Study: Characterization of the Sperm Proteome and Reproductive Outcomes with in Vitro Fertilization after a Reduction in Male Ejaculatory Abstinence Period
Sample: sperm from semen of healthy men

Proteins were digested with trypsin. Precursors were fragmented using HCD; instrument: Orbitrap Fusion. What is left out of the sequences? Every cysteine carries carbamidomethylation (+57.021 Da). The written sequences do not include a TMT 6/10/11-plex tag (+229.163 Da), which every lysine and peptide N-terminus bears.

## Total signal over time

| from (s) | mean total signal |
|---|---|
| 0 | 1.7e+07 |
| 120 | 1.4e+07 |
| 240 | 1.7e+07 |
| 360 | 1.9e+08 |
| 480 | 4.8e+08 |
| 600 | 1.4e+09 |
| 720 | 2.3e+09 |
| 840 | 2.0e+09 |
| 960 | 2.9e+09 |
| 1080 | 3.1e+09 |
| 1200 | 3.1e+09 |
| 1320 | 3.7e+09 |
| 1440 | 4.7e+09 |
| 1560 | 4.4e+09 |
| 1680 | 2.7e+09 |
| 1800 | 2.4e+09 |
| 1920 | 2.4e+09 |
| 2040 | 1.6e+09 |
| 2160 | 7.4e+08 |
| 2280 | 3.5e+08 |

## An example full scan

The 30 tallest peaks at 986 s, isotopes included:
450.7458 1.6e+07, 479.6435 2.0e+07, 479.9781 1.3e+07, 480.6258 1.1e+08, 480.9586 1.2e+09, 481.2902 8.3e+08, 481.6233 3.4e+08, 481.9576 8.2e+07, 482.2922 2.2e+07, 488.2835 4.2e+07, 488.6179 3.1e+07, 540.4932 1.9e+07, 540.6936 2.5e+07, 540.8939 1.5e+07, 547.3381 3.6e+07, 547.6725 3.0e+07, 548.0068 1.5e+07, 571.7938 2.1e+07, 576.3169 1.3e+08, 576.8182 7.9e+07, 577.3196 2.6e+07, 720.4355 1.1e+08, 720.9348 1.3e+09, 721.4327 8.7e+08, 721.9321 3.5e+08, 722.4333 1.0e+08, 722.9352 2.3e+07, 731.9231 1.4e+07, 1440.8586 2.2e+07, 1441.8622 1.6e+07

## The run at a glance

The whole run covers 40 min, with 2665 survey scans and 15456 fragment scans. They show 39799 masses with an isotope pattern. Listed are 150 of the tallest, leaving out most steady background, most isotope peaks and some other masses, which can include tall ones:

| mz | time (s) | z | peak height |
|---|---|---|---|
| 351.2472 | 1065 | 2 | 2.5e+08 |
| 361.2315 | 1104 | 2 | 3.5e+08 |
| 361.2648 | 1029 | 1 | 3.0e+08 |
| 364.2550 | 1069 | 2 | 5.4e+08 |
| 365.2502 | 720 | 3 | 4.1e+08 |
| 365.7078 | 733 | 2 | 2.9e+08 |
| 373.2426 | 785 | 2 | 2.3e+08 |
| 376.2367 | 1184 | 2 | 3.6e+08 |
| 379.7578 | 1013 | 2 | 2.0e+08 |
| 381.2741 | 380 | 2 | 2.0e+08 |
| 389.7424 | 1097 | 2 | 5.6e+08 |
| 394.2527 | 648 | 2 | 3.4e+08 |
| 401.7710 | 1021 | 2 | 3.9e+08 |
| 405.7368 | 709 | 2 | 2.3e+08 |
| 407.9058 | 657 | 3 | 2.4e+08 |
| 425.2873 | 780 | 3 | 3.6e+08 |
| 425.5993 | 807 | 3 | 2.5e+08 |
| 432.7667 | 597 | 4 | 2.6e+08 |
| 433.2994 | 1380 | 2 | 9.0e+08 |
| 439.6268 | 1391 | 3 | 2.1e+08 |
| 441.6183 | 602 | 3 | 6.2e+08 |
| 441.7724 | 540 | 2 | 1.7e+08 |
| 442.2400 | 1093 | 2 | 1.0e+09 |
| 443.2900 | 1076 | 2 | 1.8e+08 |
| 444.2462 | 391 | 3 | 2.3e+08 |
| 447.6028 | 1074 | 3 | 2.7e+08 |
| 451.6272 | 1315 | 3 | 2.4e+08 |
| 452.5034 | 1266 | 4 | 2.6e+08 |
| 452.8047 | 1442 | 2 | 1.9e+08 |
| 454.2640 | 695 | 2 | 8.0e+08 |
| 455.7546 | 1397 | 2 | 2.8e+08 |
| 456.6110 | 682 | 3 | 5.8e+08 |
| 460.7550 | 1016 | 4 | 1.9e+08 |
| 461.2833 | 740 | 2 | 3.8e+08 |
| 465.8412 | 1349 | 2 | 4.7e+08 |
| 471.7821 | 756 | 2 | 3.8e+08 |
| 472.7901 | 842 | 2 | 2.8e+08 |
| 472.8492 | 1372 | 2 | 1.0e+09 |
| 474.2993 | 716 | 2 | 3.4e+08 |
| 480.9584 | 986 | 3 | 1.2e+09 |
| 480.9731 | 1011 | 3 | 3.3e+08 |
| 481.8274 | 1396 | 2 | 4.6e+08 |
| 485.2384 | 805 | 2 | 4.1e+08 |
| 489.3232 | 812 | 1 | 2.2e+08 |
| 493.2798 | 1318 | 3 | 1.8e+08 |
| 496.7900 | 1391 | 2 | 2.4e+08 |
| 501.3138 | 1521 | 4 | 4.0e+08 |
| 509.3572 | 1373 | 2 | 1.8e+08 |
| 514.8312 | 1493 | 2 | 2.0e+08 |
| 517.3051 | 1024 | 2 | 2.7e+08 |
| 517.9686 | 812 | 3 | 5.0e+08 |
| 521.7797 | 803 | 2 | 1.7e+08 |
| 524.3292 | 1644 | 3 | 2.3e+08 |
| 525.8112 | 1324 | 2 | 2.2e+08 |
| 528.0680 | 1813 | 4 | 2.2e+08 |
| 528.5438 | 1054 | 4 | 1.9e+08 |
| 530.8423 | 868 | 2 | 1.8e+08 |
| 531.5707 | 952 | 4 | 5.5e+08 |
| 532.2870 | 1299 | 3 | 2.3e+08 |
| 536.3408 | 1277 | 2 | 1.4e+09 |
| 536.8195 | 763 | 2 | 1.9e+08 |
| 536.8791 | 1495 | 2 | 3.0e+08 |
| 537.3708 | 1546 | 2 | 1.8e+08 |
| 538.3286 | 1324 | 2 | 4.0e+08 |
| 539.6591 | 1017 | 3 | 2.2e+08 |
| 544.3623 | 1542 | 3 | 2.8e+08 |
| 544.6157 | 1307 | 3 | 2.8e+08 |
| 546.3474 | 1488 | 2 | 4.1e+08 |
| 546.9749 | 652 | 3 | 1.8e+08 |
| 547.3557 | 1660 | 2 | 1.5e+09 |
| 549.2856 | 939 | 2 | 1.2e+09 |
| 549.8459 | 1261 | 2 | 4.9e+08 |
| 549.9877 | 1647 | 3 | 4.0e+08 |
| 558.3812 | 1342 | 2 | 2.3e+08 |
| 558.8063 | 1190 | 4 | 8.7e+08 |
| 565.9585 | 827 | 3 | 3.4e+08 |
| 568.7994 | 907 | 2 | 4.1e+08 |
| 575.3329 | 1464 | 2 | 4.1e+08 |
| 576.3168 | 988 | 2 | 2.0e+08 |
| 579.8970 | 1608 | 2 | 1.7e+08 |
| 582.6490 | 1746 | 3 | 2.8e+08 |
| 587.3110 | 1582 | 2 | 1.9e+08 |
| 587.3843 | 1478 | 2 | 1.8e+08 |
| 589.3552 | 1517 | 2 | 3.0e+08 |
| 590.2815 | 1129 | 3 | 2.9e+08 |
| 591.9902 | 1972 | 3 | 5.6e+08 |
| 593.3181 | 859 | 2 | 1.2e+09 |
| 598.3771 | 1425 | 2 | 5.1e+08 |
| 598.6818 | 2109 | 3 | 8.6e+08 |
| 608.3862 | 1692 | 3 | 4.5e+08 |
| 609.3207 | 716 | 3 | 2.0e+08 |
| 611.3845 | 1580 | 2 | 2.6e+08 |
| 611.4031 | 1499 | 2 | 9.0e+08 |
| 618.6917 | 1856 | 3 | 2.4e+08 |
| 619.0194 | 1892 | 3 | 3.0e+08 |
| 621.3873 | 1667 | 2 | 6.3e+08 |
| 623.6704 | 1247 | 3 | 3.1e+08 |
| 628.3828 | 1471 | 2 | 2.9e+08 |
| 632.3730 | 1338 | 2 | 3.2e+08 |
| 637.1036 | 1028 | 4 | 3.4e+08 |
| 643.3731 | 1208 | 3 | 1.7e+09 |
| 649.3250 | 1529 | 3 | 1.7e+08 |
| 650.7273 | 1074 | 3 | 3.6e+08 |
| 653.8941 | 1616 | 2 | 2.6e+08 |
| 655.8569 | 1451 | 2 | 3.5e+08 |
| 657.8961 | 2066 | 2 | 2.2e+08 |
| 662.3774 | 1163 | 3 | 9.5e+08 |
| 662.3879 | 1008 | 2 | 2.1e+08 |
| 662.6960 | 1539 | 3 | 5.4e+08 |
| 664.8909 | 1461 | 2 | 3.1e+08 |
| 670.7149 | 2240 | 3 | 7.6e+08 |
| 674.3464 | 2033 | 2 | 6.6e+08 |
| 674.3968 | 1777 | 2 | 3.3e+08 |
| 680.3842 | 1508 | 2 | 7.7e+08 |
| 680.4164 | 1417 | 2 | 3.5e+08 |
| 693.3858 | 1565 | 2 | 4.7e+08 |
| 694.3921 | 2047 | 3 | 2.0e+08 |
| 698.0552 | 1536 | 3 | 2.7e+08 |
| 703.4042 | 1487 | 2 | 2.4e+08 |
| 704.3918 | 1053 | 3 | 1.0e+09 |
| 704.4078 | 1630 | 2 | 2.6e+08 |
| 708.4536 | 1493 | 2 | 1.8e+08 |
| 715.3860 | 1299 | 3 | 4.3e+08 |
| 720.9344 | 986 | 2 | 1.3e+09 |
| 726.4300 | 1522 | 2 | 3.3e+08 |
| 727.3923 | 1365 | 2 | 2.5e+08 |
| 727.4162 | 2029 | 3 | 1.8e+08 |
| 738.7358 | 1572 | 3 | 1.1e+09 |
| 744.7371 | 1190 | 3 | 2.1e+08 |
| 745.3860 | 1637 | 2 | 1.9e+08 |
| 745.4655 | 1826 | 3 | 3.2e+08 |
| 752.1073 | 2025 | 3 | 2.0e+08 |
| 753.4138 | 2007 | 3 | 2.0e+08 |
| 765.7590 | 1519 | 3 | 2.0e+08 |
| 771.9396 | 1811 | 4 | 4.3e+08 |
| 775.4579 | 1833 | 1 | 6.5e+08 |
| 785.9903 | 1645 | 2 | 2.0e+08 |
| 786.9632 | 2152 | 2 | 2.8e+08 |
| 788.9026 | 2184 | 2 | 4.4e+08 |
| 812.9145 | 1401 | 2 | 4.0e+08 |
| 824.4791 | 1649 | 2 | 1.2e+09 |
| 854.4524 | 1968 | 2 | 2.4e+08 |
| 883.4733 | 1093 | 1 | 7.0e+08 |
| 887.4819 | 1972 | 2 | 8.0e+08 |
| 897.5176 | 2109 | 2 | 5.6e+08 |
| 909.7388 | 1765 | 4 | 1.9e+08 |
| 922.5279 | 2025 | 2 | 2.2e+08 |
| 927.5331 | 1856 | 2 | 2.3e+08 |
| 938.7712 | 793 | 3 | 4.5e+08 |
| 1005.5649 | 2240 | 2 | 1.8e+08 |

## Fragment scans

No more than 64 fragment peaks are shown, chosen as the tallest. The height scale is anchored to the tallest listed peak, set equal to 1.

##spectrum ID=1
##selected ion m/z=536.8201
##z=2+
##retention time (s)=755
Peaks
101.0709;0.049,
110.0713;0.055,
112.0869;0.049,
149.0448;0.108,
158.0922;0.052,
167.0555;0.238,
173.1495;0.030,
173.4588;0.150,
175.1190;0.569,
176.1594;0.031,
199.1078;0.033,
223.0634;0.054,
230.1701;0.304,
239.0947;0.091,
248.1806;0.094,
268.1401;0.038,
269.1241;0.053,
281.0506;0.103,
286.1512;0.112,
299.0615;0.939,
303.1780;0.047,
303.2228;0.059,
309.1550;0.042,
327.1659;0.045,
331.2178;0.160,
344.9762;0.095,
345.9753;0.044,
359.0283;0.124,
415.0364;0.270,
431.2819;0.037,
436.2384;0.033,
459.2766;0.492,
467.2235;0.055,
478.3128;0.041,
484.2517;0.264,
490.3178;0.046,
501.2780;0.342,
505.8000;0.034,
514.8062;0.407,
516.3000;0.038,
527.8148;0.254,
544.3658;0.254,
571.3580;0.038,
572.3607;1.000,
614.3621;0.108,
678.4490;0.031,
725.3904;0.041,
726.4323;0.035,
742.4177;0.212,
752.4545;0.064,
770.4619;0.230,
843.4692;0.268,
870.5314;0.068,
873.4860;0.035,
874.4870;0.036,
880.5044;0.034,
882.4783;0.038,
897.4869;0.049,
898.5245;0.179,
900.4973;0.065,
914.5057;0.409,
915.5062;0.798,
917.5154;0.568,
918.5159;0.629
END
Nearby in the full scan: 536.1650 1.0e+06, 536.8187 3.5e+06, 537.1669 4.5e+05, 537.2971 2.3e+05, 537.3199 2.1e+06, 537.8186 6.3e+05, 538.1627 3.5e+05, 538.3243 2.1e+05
Proposed sequence: TQIPTQR, very high
From: Proteasome subunit alpha type-1 (PSMA1, P25786)
Fragment ions:
101.0709	imm. Q
112.0869	imm. R-NH3
158.0922	y1-NH3
175.1190	y1
199.1078	int. PT
230.1701	tag ion
286.1512	y2-NH3
303.1780	y2
303.2228	a1
309.1550	int. PTQ-H2O
327.1659	int. PTQ
331.2178	b1
431.2819	a2
459.2766	b2
484.2517	y4-NH3
501.2780	y4
527.8148	p-H2O++
544.3658	a3
572.3607	b3
614.3621	y5
725.3904	y6-NH3
742.4177	y6
752.4545	b5-H2O
770.4619	b5
880.5044	b6-H2O
898.5245	b6

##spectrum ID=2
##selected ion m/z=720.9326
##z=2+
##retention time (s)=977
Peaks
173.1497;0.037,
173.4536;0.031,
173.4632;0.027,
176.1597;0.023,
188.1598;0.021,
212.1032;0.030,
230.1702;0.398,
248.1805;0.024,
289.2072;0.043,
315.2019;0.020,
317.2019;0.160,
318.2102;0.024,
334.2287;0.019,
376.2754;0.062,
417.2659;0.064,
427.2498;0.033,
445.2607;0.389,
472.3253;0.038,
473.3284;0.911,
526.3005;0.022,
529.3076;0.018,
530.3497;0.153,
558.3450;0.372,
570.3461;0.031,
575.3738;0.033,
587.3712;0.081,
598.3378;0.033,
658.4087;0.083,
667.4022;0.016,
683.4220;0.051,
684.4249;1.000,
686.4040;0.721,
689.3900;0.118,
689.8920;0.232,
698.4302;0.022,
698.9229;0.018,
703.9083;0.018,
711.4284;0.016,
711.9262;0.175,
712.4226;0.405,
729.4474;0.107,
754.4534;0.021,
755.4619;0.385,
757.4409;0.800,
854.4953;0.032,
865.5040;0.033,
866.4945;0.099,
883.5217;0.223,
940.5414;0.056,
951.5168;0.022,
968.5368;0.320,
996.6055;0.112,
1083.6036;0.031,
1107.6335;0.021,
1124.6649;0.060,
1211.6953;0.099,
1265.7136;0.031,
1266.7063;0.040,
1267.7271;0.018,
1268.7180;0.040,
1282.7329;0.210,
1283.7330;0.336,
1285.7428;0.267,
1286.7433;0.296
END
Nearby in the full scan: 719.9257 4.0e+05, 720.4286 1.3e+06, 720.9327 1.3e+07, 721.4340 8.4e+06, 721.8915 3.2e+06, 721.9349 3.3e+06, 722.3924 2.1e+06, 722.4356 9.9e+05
Proposed sequence: SQIQAPNPK, very high
From: Semenogelin-1 (SEMG1, P04279)
Fragment ions:
212.1032	int. PN
230.1702	tag ion
289.2072	a1
317.2019	b1
376.2754	y1
417.2659	a2
427.2498	b2-H2O
445.2607	b2
473.3284	y2
530.3497	a3
558.3450	b3
570.3461	y3-NH3
587.3712	y3
658.4087	a4
667.4022	y4-NH3
684.4249	y4
686.4040	b4
711.9262	p-H2O++
712.4226	p-NH3++
729.4474	a5
755.4619	y5
757.4409	b5
854.4953	b6
866.4945	y6-NH3
883.5217	y6
940.5414	a7
951.5168	b7-NH3
968.5368	b7
996.6055	y7
1107.6335	y8-NH3
1124.6649	y8

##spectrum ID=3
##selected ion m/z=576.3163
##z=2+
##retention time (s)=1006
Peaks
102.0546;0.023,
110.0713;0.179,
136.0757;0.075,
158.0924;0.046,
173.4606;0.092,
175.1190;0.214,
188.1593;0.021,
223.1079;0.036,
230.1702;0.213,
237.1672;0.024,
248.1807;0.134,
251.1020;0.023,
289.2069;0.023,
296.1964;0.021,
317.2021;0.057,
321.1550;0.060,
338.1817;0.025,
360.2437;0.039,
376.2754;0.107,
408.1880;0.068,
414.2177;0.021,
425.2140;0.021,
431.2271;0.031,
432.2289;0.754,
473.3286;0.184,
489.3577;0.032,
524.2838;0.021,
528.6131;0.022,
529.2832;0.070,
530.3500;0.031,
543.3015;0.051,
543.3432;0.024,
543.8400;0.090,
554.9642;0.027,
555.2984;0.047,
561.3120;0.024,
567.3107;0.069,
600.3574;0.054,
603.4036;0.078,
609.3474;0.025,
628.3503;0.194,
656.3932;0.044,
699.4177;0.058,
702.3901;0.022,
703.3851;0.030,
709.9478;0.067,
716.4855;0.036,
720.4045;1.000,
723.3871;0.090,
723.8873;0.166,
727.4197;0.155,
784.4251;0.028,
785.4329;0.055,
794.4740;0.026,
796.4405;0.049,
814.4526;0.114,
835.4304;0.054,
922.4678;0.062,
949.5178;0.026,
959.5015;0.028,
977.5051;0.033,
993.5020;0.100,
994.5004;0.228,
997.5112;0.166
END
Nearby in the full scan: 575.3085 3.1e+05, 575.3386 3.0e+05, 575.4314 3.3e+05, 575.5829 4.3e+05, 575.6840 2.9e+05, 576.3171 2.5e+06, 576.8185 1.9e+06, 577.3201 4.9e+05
Proposed sequence: SDPVVSYR, very high
From: Elongation factor 2 (EEF2, P13639)
Fragment ions:
136.0757	imm. Y
158.0924	y1-NH3
175.1190	y1
223.1079	int. SY-CO
230.1702	tag ion
251.1020	int. SY
289.2069	a1
296.1964	int. PVV
317.2021	b1
321.1550	y2-NH3
338.1817	y2
408.1880	y3-NH3
414.2177	b2-H2O
425.2140	y3
432.2289	b2
524.2838	y4
529.2832	b3
567.3107	p-H2O++
600.3574	a4
628.3503	b4
702.3901	y6-H2O
720.4045	y6
727.4197	b5
796.4405	b6-H2O
814.4526	b6
835.4304	y7
949.5178	a7
959.5015	b7-H2O
977.5051	b7

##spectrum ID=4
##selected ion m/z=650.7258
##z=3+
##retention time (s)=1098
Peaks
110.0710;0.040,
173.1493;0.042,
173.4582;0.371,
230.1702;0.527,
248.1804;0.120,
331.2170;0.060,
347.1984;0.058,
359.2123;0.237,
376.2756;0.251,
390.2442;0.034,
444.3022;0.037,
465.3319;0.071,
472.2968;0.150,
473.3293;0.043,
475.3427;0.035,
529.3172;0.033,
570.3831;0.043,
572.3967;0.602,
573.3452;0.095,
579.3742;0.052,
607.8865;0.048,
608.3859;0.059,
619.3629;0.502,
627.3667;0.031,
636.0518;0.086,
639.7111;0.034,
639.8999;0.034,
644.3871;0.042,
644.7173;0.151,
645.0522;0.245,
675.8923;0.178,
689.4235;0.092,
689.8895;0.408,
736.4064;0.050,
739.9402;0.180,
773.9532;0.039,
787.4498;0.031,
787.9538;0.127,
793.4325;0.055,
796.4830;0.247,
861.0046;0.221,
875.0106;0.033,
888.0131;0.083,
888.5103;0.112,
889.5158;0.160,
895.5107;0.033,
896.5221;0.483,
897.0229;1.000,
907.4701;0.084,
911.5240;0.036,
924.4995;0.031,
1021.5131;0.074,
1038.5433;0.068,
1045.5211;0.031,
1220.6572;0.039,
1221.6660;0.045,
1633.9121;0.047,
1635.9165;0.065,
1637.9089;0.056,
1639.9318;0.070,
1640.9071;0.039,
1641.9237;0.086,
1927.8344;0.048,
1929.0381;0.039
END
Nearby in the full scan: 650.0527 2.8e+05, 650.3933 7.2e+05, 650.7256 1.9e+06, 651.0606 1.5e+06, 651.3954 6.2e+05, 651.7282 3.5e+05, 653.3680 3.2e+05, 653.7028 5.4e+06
Proposed sequence: EITYGNNKPVK, very high
From: Acrosin (ACR, P10323)
Fragment ions:
230.1702	tag ion
331.2170	a1
359.2123	b1
376.2756	y1
444.3022	a2
465.3319	y4++
472.2968	b2
475.3427	y2
572.3967	y3
573.3452	b3
579.3742	y6++
607.8865	y7++
608.3859	y7++ isotope
644.7173	p-H2O+++
645.0522	p-NH3+++
689.4235	y8++
689.8895	b8++
736.4064	b4
739.9402	y9++
787.9538	b10++
793.4325	b5
796.4830	y10++
907.4701	b6
1021.5131	b7

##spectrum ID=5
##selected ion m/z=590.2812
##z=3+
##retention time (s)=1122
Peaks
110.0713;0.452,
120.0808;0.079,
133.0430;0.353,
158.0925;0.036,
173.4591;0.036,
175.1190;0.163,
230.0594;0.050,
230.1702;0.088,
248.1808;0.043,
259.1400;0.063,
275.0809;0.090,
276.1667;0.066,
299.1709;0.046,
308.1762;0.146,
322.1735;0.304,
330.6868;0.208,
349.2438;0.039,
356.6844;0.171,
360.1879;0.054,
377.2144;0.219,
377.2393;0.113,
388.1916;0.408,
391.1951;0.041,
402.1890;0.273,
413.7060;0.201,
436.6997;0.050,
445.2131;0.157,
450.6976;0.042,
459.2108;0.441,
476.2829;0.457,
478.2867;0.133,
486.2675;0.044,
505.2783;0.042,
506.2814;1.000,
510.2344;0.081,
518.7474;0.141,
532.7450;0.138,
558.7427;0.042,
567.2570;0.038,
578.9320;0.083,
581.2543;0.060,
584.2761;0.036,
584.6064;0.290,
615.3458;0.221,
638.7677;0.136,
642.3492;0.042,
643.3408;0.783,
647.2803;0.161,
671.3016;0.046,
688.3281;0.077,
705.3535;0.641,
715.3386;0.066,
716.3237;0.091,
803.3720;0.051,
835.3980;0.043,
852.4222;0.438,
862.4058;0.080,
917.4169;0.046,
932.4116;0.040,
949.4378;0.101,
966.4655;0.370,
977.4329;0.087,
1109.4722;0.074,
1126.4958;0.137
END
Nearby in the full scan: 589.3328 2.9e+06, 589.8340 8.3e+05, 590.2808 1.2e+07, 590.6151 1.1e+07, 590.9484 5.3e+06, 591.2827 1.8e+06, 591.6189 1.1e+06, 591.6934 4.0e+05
Proposed sequence: FEHCNFNDVTTR, very high
From: CD59 glycoprotein (CD59, P13987)
Fragment ions:
110.0713	imm. H
120.0808	imm. F
133.0430	imm. C(cam)
158.0925	y1-NH3
175.1190	y1
230.1702	tag ion
259.1400	y2-NH3
275.0809	int. CN
276.1667	y2
322.1735	b3++
349.2438	a1
360.1879	y3-NH3
377.2144	y3
377.2393	b1
402.1890	b4++
450.6976	b5-NH3++
459.2108	b5++
476.2829	y4
478.2867	a2
506.2814	b2
532.7450	b6++
581.2543	b7-NH3++
584.2761	p-H2O+++
584.6064	p-NH3+++
615.3458	a3
638.7677	b8-NH3++
643.3408	b3
647.2803	b8++
688.3281	y6-NH3
705.3535	y6
803.3720	b4
835.3980	y7-NH3
852.4222	y7
917.4169	b5
949.4378	y8-NH3
966.4655	y8
1109.4722	y9-NH3
1126.4958	y9

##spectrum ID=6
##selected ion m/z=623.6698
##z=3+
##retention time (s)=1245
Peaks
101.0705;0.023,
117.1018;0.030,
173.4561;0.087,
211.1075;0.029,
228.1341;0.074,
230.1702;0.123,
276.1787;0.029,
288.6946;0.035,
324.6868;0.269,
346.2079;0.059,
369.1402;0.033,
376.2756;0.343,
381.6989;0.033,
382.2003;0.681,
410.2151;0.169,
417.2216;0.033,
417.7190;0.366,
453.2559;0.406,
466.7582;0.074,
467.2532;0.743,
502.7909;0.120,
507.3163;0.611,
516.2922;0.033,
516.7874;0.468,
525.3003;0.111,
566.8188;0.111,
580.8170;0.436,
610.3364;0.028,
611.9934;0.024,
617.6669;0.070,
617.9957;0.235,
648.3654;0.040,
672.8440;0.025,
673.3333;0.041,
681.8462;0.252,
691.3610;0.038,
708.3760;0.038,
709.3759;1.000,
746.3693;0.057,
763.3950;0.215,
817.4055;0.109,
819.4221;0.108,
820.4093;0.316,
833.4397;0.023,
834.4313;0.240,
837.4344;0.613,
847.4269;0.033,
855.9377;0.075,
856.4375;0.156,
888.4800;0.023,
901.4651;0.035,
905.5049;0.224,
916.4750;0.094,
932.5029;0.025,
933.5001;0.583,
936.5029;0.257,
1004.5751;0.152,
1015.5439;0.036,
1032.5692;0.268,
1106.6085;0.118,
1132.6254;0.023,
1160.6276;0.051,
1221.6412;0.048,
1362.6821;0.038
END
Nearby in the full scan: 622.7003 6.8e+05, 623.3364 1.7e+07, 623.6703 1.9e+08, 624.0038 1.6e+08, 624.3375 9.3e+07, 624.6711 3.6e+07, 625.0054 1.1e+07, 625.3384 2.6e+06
Proposed sequence: RFDDAVVQSDMK, very high
From: Heat shock cognate 71 kDa protein (HSPA8, P11142)
Fragment ions:
101.0705	imm. Q
228.1341	int. VQ
230.1702	tag ion
324.6868	b3++
376.2756	y1
382.2003	b4++
410.2151	y5-H2O++
417.7190	b5++
467.2532	b6++
507.3163	y2
516.7874	b7++
580.8170	b8++
617.6669	p-H2O+++
617.9957	p-NH3+++
648.3654	b3
672.8440	b10-H2O++
673.3333	b10-NH3++
681.8462	b10++
691.3610	y4-H2O
709.3759	y4
746.3693	b4-NH3
763.3950	b4
817.4055	b5-NH3
819.4221	y5-H2O
820.4093	y5-NH3
834.4313	b5
837.4344	y5
905.5049	a6
916.4750	b6-NH3
933.5001	b6
936.5029	y6
1004.5751	a7
1015.5439	b7-NH3
1032.5692	b7
1106.6085	y8
1132.6254	a8
1160.6276	b8
1221.6412	y9
1362.6821	b10

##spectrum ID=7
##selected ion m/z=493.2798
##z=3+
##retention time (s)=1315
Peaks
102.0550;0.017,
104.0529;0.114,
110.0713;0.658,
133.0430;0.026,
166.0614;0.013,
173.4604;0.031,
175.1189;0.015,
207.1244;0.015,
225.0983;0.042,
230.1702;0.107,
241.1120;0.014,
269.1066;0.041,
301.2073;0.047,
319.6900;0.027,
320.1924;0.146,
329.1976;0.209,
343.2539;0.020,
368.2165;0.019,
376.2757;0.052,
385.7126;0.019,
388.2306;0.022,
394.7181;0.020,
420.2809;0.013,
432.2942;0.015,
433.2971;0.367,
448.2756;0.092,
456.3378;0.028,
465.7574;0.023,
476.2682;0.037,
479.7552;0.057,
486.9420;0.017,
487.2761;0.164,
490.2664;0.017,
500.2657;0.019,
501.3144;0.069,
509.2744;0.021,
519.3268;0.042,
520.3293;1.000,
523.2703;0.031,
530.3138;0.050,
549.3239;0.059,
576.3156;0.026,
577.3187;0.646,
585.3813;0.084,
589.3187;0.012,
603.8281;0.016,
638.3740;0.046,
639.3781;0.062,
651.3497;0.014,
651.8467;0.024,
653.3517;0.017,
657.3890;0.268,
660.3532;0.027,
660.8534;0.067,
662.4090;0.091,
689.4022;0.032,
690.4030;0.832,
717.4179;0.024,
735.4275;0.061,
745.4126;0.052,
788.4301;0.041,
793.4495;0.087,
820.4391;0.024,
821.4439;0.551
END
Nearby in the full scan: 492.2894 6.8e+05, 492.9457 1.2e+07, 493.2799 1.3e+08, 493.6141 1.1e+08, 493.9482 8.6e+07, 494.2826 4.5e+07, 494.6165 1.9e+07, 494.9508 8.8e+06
Proposed sequence: AFELMHSGK, very high
From: Alcohol dehydrogenase class-3 (ADH5, P11766)
Fragment ions:
102.0550	imm. E
104.0529	imm. M
110.0713	imm. H
225.0983	int. HS
230.1702	tag ion
241.1120	int. MH-CO
269.1066	int. MH
301.2073	b1
320.1924	y4-H2O++
329.1976	y4++
376.2757	y1
385.7126	y5-H2O++
394.7181	y5++
420.2809	a2
433.2971	y2
448.2756	b2
479.7552	b6++
487.2761	p-H2O+++
520.3293	y3
523.2703	b7++
549.3239	a3
577.3187	b3
589.3187	y8++
639.3781	y4-H2O
657.3890	y4
662.4090	a4
690.4030	b4
788.4301	y5
793.4495	a5
821.4439	b5

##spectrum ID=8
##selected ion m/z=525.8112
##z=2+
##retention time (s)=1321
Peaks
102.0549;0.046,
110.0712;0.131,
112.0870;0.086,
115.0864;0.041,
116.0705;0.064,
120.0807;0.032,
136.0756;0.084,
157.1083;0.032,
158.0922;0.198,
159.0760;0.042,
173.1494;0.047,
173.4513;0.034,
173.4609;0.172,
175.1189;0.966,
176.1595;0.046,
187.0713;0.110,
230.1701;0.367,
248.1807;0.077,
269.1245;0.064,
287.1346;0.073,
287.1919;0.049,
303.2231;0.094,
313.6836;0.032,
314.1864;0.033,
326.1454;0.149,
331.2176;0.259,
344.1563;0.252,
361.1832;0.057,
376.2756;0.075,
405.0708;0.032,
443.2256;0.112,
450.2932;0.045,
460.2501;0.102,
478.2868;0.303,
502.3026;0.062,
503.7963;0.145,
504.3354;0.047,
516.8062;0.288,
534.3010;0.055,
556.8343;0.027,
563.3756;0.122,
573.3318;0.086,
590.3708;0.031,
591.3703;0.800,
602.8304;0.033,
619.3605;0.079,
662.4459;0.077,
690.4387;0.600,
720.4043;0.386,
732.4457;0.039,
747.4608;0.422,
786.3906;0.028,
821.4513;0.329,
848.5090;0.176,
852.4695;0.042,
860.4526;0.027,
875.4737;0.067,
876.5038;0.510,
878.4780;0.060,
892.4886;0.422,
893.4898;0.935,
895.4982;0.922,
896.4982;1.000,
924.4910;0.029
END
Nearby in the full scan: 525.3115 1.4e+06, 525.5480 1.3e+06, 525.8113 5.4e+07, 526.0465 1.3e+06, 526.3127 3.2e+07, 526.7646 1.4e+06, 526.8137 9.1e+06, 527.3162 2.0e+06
Proposed sequence: TFLVGER, very high
From: Elongation factor 1-gamma (EEF1G, P26641)
Fragment ions:
102.0549	imm. E
112.0870	imm. R-NH3
120.0807	imm. F
157.1083	y1-H2O
158.0922	y1-NH3
159.0760	int. GE-CO
175.1189	y1
187.0713	int. GE
230.1701	tag ion
287.1346	y2-NH3
303.2231	a1
331.2176	b1
344.1563	y3-NH3
361.1832	y3
443.2256	y4-NH3
450.2932	a2
460.2501	y4
478.2868	b2
516.8062	p-H2O++
563.3756	a3
573.3318	y5
591.3703	b3
662.4459	a4
690.4387	b4
720.4043	y6
747.4608	b5
848.5090	a6
876.5038	b6

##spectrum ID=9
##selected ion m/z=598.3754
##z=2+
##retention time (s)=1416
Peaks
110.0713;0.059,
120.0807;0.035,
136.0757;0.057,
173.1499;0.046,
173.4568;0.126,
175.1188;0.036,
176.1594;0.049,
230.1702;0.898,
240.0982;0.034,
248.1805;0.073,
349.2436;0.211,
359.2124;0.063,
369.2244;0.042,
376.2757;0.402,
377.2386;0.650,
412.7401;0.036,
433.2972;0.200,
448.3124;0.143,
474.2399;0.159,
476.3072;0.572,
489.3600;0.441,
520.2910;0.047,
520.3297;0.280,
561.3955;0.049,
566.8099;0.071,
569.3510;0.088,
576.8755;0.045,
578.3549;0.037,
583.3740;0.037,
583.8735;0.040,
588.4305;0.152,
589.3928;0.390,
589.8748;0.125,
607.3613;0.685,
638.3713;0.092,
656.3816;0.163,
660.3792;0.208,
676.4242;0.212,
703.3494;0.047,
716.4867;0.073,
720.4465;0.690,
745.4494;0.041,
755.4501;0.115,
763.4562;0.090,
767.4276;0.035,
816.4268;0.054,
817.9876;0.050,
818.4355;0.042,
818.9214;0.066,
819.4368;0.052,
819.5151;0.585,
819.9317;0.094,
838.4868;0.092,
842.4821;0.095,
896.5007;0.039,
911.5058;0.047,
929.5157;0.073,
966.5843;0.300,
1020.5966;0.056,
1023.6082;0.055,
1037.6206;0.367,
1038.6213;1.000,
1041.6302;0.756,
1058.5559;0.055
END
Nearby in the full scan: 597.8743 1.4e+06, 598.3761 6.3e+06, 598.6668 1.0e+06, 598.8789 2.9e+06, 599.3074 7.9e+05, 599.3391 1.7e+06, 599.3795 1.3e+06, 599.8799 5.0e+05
Proposed sequence: FVLSSGK, very high
From: Calreticulin (CALR, P27797)
Fragment ions:
120.0807	imm. F
230.1702	tag ion
349.2436	a1
376.2757	y1
377.2386	b1
433.2972	y2
448.3124	a2
476.3072	b2
520.3297	y3
561.3955	a3
589.3928	b3
607.3613	y4
676.4242	b4
720.4465	y5
745.4494	b5-H2O
763.4562	b5
819.5151	y6

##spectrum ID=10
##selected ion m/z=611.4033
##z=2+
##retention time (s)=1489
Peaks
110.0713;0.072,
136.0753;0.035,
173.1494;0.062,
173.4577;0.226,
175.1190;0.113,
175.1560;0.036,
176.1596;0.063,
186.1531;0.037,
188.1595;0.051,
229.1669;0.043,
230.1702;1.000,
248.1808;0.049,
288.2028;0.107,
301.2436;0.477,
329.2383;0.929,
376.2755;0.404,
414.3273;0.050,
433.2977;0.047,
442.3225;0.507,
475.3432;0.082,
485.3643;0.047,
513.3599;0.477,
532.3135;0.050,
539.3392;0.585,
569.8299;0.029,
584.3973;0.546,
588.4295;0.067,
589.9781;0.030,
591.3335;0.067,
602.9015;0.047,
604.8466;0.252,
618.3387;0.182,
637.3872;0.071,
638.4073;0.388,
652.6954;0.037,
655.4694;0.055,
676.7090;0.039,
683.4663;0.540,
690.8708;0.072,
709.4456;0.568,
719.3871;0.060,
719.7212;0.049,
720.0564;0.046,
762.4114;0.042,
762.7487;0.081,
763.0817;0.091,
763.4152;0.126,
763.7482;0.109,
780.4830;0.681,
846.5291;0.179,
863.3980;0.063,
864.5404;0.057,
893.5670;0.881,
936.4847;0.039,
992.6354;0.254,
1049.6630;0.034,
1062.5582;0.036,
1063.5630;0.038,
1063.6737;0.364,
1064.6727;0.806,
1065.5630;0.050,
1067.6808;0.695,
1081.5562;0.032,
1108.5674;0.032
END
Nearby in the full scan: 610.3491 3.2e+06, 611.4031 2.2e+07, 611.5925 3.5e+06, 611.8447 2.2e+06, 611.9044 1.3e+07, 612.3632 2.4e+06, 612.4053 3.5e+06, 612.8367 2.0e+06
Proposed sequence: VLAAVYK, very high
From: Fructose-bisphosphate aldolase A (ALDOA, P04075) (or a close relative)
Fragment ions:
136.0753	imm. Y
230.1702	tag ion
301.2436	a1
329.2383	b1
376.2755	y1
414.3273	a2
442.3225	b2
485.3643	a3
513.3599	b3
539.3392	y2
584.3973	b4
638.4073	y3
655.4694	a5
683.4663	b5
709.4456	y4
780.4830	y5
846.5291	b6
893.5670	y6

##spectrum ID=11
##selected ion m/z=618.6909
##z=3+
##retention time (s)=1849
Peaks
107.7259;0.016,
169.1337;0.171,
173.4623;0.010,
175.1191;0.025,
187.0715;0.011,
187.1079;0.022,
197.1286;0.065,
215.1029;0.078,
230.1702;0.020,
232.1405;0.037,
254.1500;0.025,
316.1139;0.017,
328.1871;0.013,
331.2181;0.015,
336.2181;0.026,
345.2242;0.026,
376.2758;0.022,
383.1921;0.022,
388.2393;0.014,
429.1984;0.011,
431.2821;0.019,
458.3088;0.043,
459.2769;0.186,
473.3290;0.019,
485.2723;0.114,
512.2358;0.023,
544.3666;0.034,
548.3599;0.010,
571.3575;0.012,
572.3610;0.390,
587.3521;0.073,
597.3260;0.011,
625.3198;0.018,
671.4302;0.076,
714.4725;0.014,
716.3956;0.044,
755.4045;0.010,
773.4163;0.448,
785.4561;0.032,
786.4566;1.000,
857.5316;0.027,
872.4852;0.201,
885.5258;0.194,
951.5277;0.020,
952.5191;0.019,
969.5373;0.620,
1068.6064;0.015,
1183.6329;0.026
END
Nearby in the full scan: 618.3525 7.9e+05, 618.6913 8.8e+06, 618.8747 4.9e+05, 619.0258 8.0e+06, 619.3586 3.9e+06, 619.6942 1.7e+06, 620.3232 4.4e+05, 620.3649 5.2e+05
Proposed sequence: TGAIVDVPVGEELLGR, very high
From: ATP synthase F(1) complex subunit alpha, mitochondrial (ATP5F1A, P25705)
Fragment ions:
169.1337	int. VP-CO
175.1191	y1
187.0715	int. GE
187.1079	int. VD-CO
197.1286	int. VP
215.1029	int. VD
230.1702	tag ion
232.1405	y2
254.1500	int. PVG
316.1139	int. GEE
328.1871	int. IVD
331.2181	b1
345.2242	y3
383.1921	int. PVGE
388.2393	b2
429.1984	int. GEEL
431.2821	a3
458.3088	y4
459.2769	b3
485.2723	y9++
512.2358	int. PVGEE
544.3666	a4
572.3610	b4
587.3521	y5
625.3198	int. PVGEEL
671.4302	b5
716.3956	y6
755.4045	y7-H2O
773.4163	y7
786.4566	b6
857.5316	a7
872.4852	y8
885.5258	b7
951.5277	y9-H2O
952.5191	y9-NH3
969.5373	y9
1068.6064	y10
1183.6329	y11

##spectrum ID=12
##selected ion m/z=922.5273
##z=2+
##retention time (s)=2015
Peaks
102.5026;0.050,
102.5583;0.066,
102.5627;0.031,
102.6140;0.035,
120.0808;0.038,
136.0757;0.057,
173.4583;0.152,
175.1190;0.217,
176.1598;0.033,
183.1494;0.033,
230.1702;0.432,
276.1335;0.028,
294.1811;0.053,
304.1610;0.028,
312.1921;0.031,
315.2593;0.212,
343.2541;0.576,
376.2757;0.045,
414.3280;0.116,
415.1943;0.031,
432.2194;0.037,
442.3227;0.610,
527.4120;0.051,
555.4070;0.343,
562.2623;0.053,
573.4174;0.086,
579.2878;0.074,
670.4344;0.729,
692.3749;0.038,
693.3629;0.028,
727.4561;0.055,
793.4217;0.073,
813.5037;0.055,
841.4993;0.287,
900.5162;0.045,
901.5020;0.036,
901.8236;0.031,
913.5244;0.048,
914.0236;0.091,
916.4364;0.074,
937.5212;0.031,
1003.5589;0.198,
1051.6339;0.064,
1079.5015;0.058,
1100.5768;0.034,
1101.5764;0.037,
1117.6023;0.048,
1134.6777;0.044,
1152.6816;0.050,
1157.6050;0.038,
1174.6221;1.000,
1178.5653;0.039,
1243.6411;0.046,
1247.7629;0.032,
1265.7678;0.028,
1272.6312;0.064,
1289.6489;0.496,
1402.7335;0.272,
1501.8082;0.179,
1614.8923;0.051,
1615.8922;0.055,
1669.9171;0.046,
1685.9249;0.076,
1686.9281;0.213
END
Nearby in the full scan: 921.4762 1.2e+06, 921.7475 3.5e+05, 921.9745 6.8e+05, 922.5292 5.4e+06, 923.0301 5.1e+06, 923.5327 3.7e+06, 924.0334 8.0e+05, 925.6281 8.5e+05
Proposed sequence: LVIN(+0.98)GNPITIFQER, very high
From: Glyceraldehyde-3-phosphate dehydrogenase (GAPDH, P04406)
Fragment ions:
120.0808	imm. F
175.1190	y1
230.1702	tag ion
276.1335	int. FQ
294.1811	int. PIT-H2O
304.1610	y2
312.1921	int. PIT
315.2593	a1
343.2541	b1
414.3280	a2
415.1943	y3-NH3
432.2194	y3
442.3227	b2
527.4120	a3
555.4070	b3
562.2623	y4-NH3
579.2878	y4
670.4344	b4
692.3749	y5
693.3629	y12-NH3++
727.4561	b5
793.4217	y6
813.5037	a6
841.4993	b6
913.5244	p-H2O++
914.0236	p-NH3++
1003.5589	y8
1051.6339	b8
1100.5768	y9-NH3
1101.5764	y9-NH3 isotope
1117.6023	y9
1134.6777	b9-H2O
1152.6816	b9
1157.6050	y10-NH3
1174.6221	y10
1247.7629	b10-H2O
1265.7678	b10
1272.6312	y11-NH3
1289.6489	y11
1402.7335	y12
1501.8082	y13

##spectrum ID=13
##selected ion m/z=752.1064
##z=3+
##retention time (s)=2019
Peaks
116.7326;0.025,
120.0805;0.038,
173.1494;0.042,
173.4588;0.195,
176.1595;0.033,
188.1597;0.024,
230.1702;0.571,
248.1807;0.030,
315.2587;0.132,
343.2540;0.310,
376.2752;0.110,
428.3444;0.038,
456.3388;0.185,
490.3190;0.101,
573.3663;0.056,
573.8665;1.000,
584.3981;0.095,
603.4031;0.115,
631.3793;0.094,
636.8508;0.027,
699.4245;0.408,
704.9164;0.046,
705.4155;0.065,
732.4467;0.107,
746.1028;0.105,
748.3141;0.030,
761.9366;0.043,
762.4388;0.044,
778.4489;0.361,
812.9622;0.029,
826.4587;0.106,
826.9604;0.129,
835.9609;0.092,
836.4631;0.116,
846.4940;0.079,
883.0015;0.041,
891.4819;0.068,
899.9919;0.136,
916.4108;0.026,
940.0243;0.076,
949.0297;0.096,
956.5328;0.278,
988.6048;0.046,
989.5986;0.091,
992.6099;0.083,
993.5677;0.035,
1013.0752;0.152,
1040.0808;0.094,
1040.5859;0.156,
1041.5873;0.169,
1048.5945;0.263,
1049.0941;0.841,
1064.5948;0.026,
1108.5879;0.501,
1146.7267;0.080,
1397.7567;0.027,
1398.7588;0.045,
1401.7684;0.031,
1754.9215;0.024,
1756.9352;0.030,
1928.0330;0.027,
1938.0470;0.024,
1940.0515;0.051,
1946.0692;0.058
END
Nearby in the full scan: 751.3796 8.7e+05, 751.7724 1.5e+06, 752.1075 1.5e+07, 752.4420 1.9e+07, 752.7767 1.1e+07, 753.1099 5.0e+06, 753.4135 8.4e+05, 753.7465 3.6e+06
Proposed sequence: LLQDFFN(+0.98)GKELNK, very high
From: Heat shock-related 70 kDa protein 2 (HSPA2, P54652) (or a close relative)
Fragment ions:
120.0805	imm. F
230.1702	tag ion
315.2587	a1
343.2540	b1
376.2752	y1
428.3444	a2
456.3388	b2
490.3190	y2
573.8665	y6++
584.3981	b3
603.4031	y3
631.3793	y7++
699.4245	b4
704.9164	y8++
705.4155	y8++ isotope
732.4467	y4
746.1028	p-H2O+++
761.9366	b9++
762.4388	b9++ isotope
778.4489	y9++
826.4587	b10++
826.9604	y10-H2O++
835.9609	y10++
836.4631	y10++ isotope
846.4940	b5
883.0015	b11++
891.4819	y11-NH3++
899.9919	y11++
940.0243	b12++
956.5328	y12++
993.5677	b6
1108.5879	b7
1146.7267	y6

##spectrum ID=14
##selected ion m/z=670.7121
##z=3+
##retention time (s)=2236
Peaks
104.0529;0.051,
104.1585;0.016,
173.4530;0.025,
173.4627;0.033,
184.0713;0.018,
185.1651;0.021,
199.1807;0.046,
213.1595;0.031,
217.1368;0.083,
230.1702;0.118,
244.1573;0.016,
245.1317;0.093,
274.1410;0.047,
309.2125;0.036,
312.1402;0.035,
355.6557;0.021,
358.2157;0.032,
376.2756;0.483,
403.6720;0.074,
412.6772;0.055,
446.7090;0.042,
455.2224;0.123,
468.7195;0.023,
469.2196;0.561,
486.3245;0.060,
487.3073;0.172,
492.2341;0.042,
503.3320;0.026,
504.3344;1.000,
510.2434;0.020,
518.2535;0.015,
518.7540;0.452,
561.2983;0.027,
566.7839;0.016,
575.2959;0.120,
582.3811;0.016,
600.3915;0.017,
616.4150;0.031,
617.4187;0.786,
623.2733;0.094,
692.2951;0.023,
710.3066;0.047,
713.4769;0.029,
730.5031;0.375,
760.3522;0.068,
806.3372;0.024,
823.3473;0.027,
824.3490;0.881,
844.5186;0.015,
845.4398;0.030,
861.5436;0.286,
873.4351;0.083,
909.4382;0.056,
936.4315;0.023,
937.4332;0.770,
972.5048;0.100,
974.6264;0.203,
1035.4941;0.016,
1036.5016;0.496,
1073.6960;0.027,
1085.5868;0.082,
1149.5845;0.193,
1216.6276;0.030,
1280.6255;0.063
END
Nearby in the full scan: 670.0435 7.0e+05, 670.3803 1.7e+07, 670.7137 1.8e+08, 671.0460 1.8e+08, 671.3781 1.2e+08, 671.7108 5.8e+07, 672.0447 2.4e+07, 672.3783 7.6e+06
Proposed sequence: M(+15.99)DMSNIVLMLIQK, very high
From: A-kinase anchor protein 4 (AKAP4, Q5JQC9)
Fragment ions:
104.0529	imm. M
185.1651	int. IV-CO
213.1595	int. IV
217.1368	int. LM-CO
230.1702	tag ion
244.1573	y2-NH3++
245.1317	int. LM
309.2125	y3++
358.2157	int. LML
376.2756	y1
486.3245	y2-H2O
487.3073	y2-NH3
492.2341	b2
504.3344	y2
600.3915	y3-NH3
617.4187	y3
623.2733	b3
692.2951	b4-H2O
710.3066	b4
713.4769	y4-NH3
730.5031	y4
760.3522	b5-CH4SO
806.3372	b5-H2O
824.3490	b5
844.5186	y5-NH3
861.5436	y5
873.4351	b6-CH4SO
909.4382	a6
937.4332	b6
972.5048	b7-CH4SO
974.6264	y6
1036.5016	b7
1073.6960	y7
1085.5868	b8-CH4SO
1149.5845	b8
1216.6276	b9-CH4SO
1280.6255	b9

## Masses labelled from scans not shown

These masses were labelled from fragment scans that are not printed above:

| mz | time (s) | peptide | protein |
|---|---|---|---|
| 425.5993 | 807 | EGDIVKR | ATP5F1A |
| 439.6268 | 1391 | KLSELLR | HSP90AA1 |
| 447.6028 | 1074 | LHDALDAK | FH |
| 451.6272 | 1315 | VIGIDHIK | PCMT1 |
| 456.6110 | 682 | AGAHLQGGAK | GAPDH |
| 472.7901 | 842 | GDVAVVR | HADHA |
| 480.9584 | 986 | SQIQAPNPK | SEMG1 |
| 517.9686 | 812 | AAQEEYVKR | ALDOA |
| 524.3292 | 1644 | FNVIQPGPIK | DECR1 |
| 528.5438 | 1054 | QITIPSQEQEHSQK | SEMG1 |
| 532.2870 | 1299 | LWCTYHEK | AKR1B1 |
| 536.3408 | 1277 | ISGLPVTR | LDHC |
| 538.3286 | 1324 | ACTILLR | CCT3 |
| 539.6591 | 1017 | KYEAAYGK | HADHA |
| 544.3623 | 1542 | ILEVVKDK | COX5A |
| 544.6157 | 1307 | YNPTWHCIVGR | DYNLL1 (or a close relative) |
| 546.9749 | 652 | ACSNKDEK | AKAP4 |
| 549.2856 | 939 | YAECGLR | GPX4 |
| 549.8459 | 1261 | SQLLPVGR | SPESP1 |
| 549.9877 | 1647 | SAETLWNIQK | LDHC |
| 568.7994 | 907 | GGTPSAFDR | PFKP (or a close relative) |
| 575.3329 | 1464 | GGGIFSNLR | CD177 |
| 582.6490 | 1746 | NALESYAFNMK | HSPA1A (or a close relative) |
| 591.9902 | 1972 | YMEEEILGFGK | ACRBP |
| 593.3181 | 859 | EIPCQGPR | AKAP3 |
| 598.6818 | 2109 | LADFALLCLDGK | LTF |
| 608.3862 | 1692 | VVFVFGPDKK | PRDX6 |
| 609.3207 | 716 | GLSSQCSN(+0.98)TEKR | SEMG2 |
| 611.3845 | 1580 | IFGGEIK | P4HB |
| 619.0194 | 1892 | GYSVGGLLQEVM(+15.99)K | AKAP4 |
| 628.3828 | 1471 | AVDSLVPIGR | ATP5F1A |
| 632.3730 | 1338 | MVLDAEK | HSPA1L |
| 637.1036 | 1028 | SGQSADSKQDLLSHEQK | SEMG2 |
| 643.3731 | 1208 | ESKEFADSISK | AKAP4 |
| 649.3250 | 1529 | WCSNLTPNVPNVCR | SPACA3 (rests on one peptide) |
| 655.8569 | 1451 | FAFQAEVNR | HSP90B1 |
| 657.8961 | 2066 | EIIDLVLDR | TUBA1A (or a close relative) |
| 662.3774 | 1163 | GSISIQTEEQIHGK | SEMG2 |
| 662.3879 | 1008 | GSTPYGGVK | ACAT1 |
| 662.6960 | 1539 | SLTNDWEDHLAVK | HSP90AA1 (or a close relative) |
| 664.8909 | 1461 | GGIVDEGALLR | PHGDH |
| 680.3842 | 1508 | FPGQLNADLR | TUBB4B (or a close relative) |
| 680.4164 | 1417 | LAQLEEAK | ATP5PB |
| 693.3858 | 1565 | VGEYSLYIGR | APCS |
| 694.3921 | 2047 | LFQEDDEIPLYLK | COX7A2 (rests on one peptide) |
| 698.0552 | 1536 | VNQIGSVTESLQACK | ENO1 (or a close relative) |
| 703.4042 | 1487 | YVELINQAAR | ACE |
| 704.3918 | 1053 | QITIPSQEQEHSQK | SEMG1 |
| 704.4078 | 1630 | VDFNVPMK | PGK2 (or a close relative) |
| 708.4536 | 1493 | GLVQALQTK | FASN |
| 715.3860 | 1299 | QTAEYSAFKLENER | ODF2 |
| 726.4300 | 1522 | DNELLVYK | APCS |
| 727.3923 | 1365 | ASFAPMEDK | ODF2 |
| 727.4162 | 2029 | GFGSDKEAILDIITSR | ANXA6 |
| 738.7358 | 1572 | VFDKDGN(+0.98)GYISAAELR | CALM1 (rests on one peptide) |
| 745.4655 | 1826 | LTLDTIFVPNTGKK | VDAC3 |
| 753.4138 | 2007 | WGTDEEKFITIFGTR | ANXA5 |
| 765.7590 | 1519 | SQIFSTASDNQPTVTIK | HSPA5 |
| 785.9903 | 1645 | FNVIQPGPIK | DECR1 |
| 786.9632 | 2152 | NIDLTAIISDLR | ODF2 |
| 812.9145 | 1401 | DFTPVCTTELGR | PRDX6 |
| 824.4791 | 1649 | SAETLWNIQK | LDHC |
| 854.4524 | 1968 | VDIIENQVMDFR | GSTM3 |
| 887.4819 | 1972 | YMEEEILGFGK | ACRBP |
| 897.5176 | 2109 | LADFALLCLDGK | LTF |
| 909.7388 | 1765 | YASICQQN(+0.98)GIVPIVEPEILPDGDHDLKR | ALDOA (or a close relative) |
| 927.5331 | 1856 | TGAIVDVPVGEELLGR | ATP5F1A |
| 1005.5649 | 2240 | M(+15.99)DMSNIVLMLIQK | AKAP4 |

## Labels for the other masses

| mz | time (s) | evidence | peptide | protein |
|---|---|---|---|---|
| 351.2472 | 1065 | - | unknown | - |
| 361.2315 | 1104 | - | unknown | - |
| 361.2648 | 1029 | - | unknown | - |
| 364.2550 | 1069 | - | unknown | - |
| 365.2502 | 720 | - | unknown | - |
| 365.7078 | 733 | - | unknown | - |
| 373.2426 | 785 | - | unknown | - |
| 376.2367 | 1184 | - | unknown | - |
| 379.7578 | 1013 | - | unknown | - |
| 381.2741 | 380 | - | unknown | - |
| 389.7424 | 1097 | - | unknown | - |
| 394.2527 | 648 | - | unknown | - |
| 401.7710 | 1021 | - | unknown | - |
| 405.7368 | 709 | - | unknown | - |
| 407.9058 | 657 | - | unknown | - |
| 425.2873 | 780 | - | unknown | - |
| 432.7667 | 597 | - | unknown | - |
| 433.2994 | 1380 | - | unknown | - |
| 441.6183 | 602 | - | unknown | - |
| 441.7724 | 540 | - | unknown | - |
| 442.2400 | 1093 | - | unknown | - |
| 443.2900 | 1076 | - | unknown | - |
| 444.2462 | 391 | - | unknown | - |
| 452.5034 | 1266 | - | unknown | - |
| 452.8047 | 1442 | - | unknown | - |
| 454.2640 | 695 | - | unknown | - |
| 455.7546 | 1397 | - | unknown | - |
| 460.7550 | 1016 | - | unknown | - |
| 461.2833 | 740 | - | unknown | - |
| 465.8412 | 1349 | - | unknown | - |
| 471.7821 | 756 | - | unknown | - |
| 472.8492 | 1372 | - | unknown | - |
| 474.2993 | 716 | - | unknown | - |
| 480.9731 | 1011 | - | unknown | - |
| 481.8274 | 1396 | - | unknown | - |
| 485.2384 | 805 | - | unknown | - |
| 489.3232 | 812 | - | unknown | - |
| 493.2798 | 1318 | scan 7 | AFELMHSGK | ADH5 |
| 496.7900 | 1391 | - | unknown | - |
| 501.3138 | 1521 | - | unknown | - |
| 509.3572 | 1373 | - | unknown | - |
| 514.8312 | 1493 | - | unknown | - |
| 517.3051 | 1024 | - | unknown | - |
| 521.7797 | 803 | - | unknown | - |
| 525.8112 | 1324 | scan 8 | TFLVGER | EEF1G |
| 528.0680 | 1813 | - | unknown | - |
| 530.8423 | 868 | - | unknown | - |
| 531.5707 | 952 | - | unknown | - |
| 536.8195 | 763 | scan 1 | TQIPTQR | PSMA1 |
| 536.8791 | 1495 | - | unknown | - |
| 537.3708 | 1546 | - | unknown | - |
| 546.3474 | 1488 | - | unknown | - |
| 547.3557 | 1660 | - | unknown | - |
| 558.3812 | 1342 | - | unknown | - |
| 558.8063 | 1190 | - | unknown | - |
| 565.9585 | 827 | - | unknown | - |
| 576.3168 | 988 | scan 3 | SDPVVSYR | EEF2 |
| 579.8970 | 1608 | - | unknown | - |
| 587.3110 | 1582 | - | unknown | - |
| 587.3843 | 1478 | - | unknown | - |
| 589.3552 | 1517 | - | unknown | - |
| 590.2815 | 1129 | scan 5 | FEHCNFNDVTTR | CD59 |
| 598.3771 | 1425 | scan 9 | FVLSSGK | CALR |
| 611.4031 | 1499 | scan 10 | VLAAVYK | ALDOA (or a close relative) |
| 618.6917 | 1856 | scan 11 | TGAIVDVPVGEELLGR | ATP5F1A |
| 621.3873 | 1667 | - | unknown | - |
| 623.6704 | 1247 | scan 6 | RFDDAVVQSDMK | HSPA8 |
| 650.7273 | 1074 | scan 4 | EITYGNNKPVK | ACR |
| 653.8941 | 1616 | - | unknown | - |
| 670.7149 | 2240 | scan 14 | M(+15.99)DMSNIVLMLIQK | AKAP4 |
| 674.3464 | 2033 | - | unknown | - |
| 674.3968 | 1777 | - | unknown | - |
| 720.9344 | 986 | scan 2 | SQIQAPNPK | SEMG1 |
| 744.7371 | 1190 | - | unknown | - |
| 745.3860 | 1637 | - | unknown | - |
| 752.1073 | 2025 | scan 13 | LLQDFFN(+0.98)GKELNK | HSPA2 (or a close relative) |
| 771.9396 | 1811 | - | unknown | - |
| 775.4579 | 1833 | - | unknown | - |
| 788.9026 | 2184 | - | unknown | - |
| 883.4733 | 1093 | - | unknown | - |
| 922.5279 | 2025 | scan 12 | LVIN(+0.98)GNPITIFQER | GAPDH |
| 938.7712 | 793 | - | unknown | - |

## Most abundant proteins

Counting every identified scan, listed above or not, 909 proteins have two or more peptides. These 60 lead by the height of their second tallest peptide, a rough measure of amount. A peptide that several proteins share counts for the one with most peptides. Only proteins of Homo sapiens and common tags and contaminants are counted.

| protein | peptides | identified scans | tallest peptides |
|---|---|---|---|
| L-lactate dehydrogenase C chain (LDHC, P07864) | 4 | 31 | 1.4e+09 1.2e+09 2.5e+06 |
| Semenogelin-1 (SEMG1, P04279) | 16 | 63 | 1.3e+09 1.0e+09 5.4e+07 |
| A-kinase anchor protein 4 (AKAP4, Q5JQC9) | 38 | 126 | 1.7e+09 7.6e+08 3.0e+08 |
| Fructose-bisphosphate aldolase A (ALDOA, P04075) | 9 | 35 | 9.0e+08 5.0e+08 3.2e+08 |
| Peroxiredoxin-6 (PRDX6, P30041) | 6 | 24 | 4.5e+08 4.0e+08 5.9e+07 |
| Semenogelin-2 (SEMG2, Q02383) | 27 | 63 | 9.5e+08 3.4e+08 2.0e+08 |
| Serum amyloid P-component (APCS, P02743) | 4 | 14 | 4.7e+08 3.3e+08 6.3e+07 |
| Glyceraldehyde-3-phosphate dehydrogenase (GAPDH, P04406) | 8 | 31 | 5.8e+08 2.9e+08 2.2e+08 |
| Outer dense fiber protein 2 (ODF2, Q5BJF6) | 12 | 46 | 4.3e+08 2.8e+08 2.5e+08 |
| ATP synthase F(1) complex subunit alpha, mitochondrial (ATP5F1A, P25705) | 8 | 23 | 2.9e+08 2.5e+08 2.4e+08 |
| Elongation factor 1-gamma (EEF1G, P26641) | 4 | 15 | 5.4e+08 2.2e+08 7.9e+07 |
| Trifunctional enzyme subunit alpha, mitochondrial (HADHA, P40939) | 7 | 10 | 2.8e+08 2.2e+08 2.8e+07 |
| Heat shock protein HSP 90-alpha (HSP90AA1, P07900) | 12 | 28 | 5.4e+08 2.1e+08 1.5e+08 |
| Heat shock 70 kDa protein 1A (HSPA1A, P0DMV8) | 7 | 25 | 2.8e+08 2.1e+08 3.8e+07 |
| Endoplasmin (HSP90B1, P14625) | 8 | 23 | 3.5e+08 1.7e+08 9.9e+07 |
| Fatty acid synthase (FASN, P49327) | 13 | 22 | 1.8e+08 1.7e+08 4.7e+07 |
| Lactotransferrin (LTF, P02788) | 14 | 42 | 8.6e+08 1.6e+08 9.1e+07 |
| Alcohol dehydrogenase class-3 (ADH5, P11766) | 4 | 11 | 1.8e+08 1.5e+08 8.8e+06 |
| Transitional endoplasmic reticulum ATPase (VCP, P55072) | 12 | 26 | 1.7e+08 1.4e+08 9.4e+07 |
| Protein-glutamine gamma-glutamyltransferase 4 (TGM4, P49221) | 8 | 17 | 1.9e+08 1.4e+08 1.1e+08 |
| Annexin A6 (ANXA6, P08133) | 6 | 7 | 1.8e+08 1.4e+08 6.8e+06 |
| Proteasome subunit alpha type-4 (PSMA4, P25789) | 3 | 5 | 1.6e+08 1.4e+08 1.2e+06 |
| Phospholipid hydroperoxide glutathione peroxidase GPX4 (GPX4, P36969) | 8 | 26 | 1.2e+09 1.2e+08 6.1e+07 |
| Proteasome subunit beta type-6 (PSMB6, P28072) | 3 | 6 | 1.6e+08 1.2e+08 8.5e+06 |
| Leucine-rich repeat-containing protein 37A2 (LRRC37A2, A6NM11) (or a close relative) | 11 | 25 | 1.5e+08 1.1e+08 4.5e+07 |
| Carbonic anhydrase 2 (CA2, P00918) | 6 | 9 | 1.4e+08 1.1e+08 4.4e+07 |
| Tektin-4 (TEKT4, Q8WW24) | 4 | 9 | 1.5e+08 1.1e+08 7.3e+07 |
| Creatine kinase B-type (CKB, P12277) | 8 | 19 | 1.7e+08 1.0e+08 5.9e+07 |
| Heat shock-related 70 kDa protein 2 (HSPA2, P54652) | 15 | 23 | 2.0e+08 9.6e+07 4.0e+07 |
| Tubulin beta-4B chain (TUBB4B, P68371) | 12 | 37 | 7.7e+08 9.4e+07 6.7e+07 |
| Maltose/maltodextrin-binding periplasmic protein (malE, P0AEX9, Escherichia coli) | 7 | 24 | 1.6e+08 9.3e+07 5.0e+07 |
| Annexin A5 (ANXA5, P08758) | 7 | 17 | 2.0e+08 8.9e+07 4.2e+07 |
| Pyruvate kinase PKM (PKM, P14618) | 11 | 27 | 1.1e+08 8.7e+07 3.8e+07 |
| 10 kDa heat shock protein, mitochondrial (HSPE1, P61604) | 3 | 10 | 2.4e+08 8.6e+07 2.2e+07 |
| ATP-citrate synthase (ACLY, P53396) | 10 | 20 | 1.1e+08 8.5e+07 5.4e+07 |
| Long-chain-fatty-acid--CoA ligase 1 (ACSL1, P33121) | 5 | 11 | 1.7e+08 8.4e+07 4.1e+07 |
| Elongation factor 2 (EEF2, P13639) | 8 | 10 | 2.0e+08 8.3e+07 1.0e+07 |
| Myosin-9 (MYH9, P35579) | 15 | 27 | 1.7e+08 8.2e+07 5.4e+07 |
| T-complex protein 1 subunit gamma (CCT3, P49368) | 6 | 9 | 4.0e+08 8.1e+07 2.4e+07 |
| Tripeptidyl-peptidase 2 (TPP2, P29144) | 11 | 18 | 9.4e+07 7.9e+07 5.6e+07 |
| Endoplasmic reticulum chaperone BiP (HSPA5, P11021) | 11 | 31 | 2.0e+08 7.8e+07 4.5e+07 |
| Pyruvate dehydrogenase E1 component subunit alpha, testis-specific form, mitochondrial (PDHA2, P29803) | 4 | 8 | 1.2e+08 7.8e+07 5.7e+07 |
| Catechol O-methyltransferase (COMT, P21964) | 4 | 5 | 1.3e+08 7.8e+07 1.6e+07 |
| Protein disulfide-isomerase (P4HB, P07237) | 4 | 7 | 2.6e+08 7.7e+07 5.6e+07 |
| A-kinase anchor protein 3 (AKAP3, O75969) | 15 | 40 | 1.2e+09 7.3e+07 6.7e+07 |
| Trifunctional enzyme subunit beta, mitochondrial (HADHB, P55084) | 8 | 18 | 1.6e+08 7.0e+07 3.0e+07 |
| Citrate synthase, mitochondrial (CS, O75390) | 4 | 6 | 2.0e+08 7.0e+07 2.0e+06 |
| Albumin (ALB, P02768) | 5 | 9 | 8.9e+07 6.9e+07 2.1e+07 |
| Ribose-phosphate pyrophosphokinase 1 (PRPS1, P60891) (or a close relative) | 2 | 4 | 1.2e+08 6.8e+07 |
| Tubulin alpha-1A chain (TUBA1A, Q71U36) (or a close relative) | 10 | 20 | 2.2e+08 6.4e+07 4.2e+07 |
| Aldo-keto reductase family 1 member B1 (AKR1B1, P15121) | 4 | 7 | 2.3e+08 6.4e+07 1.4e+07 |
| Ezrin (EZR, P15311) | 8 | 17 | 9.2e+07 6.3e+07 4.7e+07 |
| Carnitine O-acetyltransferase (CRAT, P43155) | 4 | 8 | 6.9e+07 6.3e+07 3.5e+07 |
| Nicotinamide phosphoribosyltransferase (NAMPT, P43490) | 4 | 7 | 9.4e+07 6.2e+07 1.2e+07 |
| Sorbitol dehydrogenase (SORD, Q00796) | 6 | 15 | 1.1e+08 5.7e+07 3.3e+07 |
| Delta(3,5)-Delta(2,4)-dienoyl-CoA isomerase, mitochondrial (ECH1, Q13011) | 3 | 7 | 7.4e+07 5.7e+07 1.5e+07 |
| Histone H2A type 1-A (H2AC1, Q96QV6) | 4 | 20 | 1.2e+09 5.6e+07 2.7e+06 |
| Cytosolic non-specific dipeptidase (CNDP2, Q96KP4) | 4 | 10 | 6.0e+07 5.5e+07 3.0e+07 |
| Fibronectin (FN1, P02751) | 13 | 20 | 6.7e+07 5.4e+07 4.4e+07 |
| Glutathione S-transferase Mu 3 (GSTM3, P21266) | 3 | 12 | 2.4e+08 5.3e+07 5.3e+06 |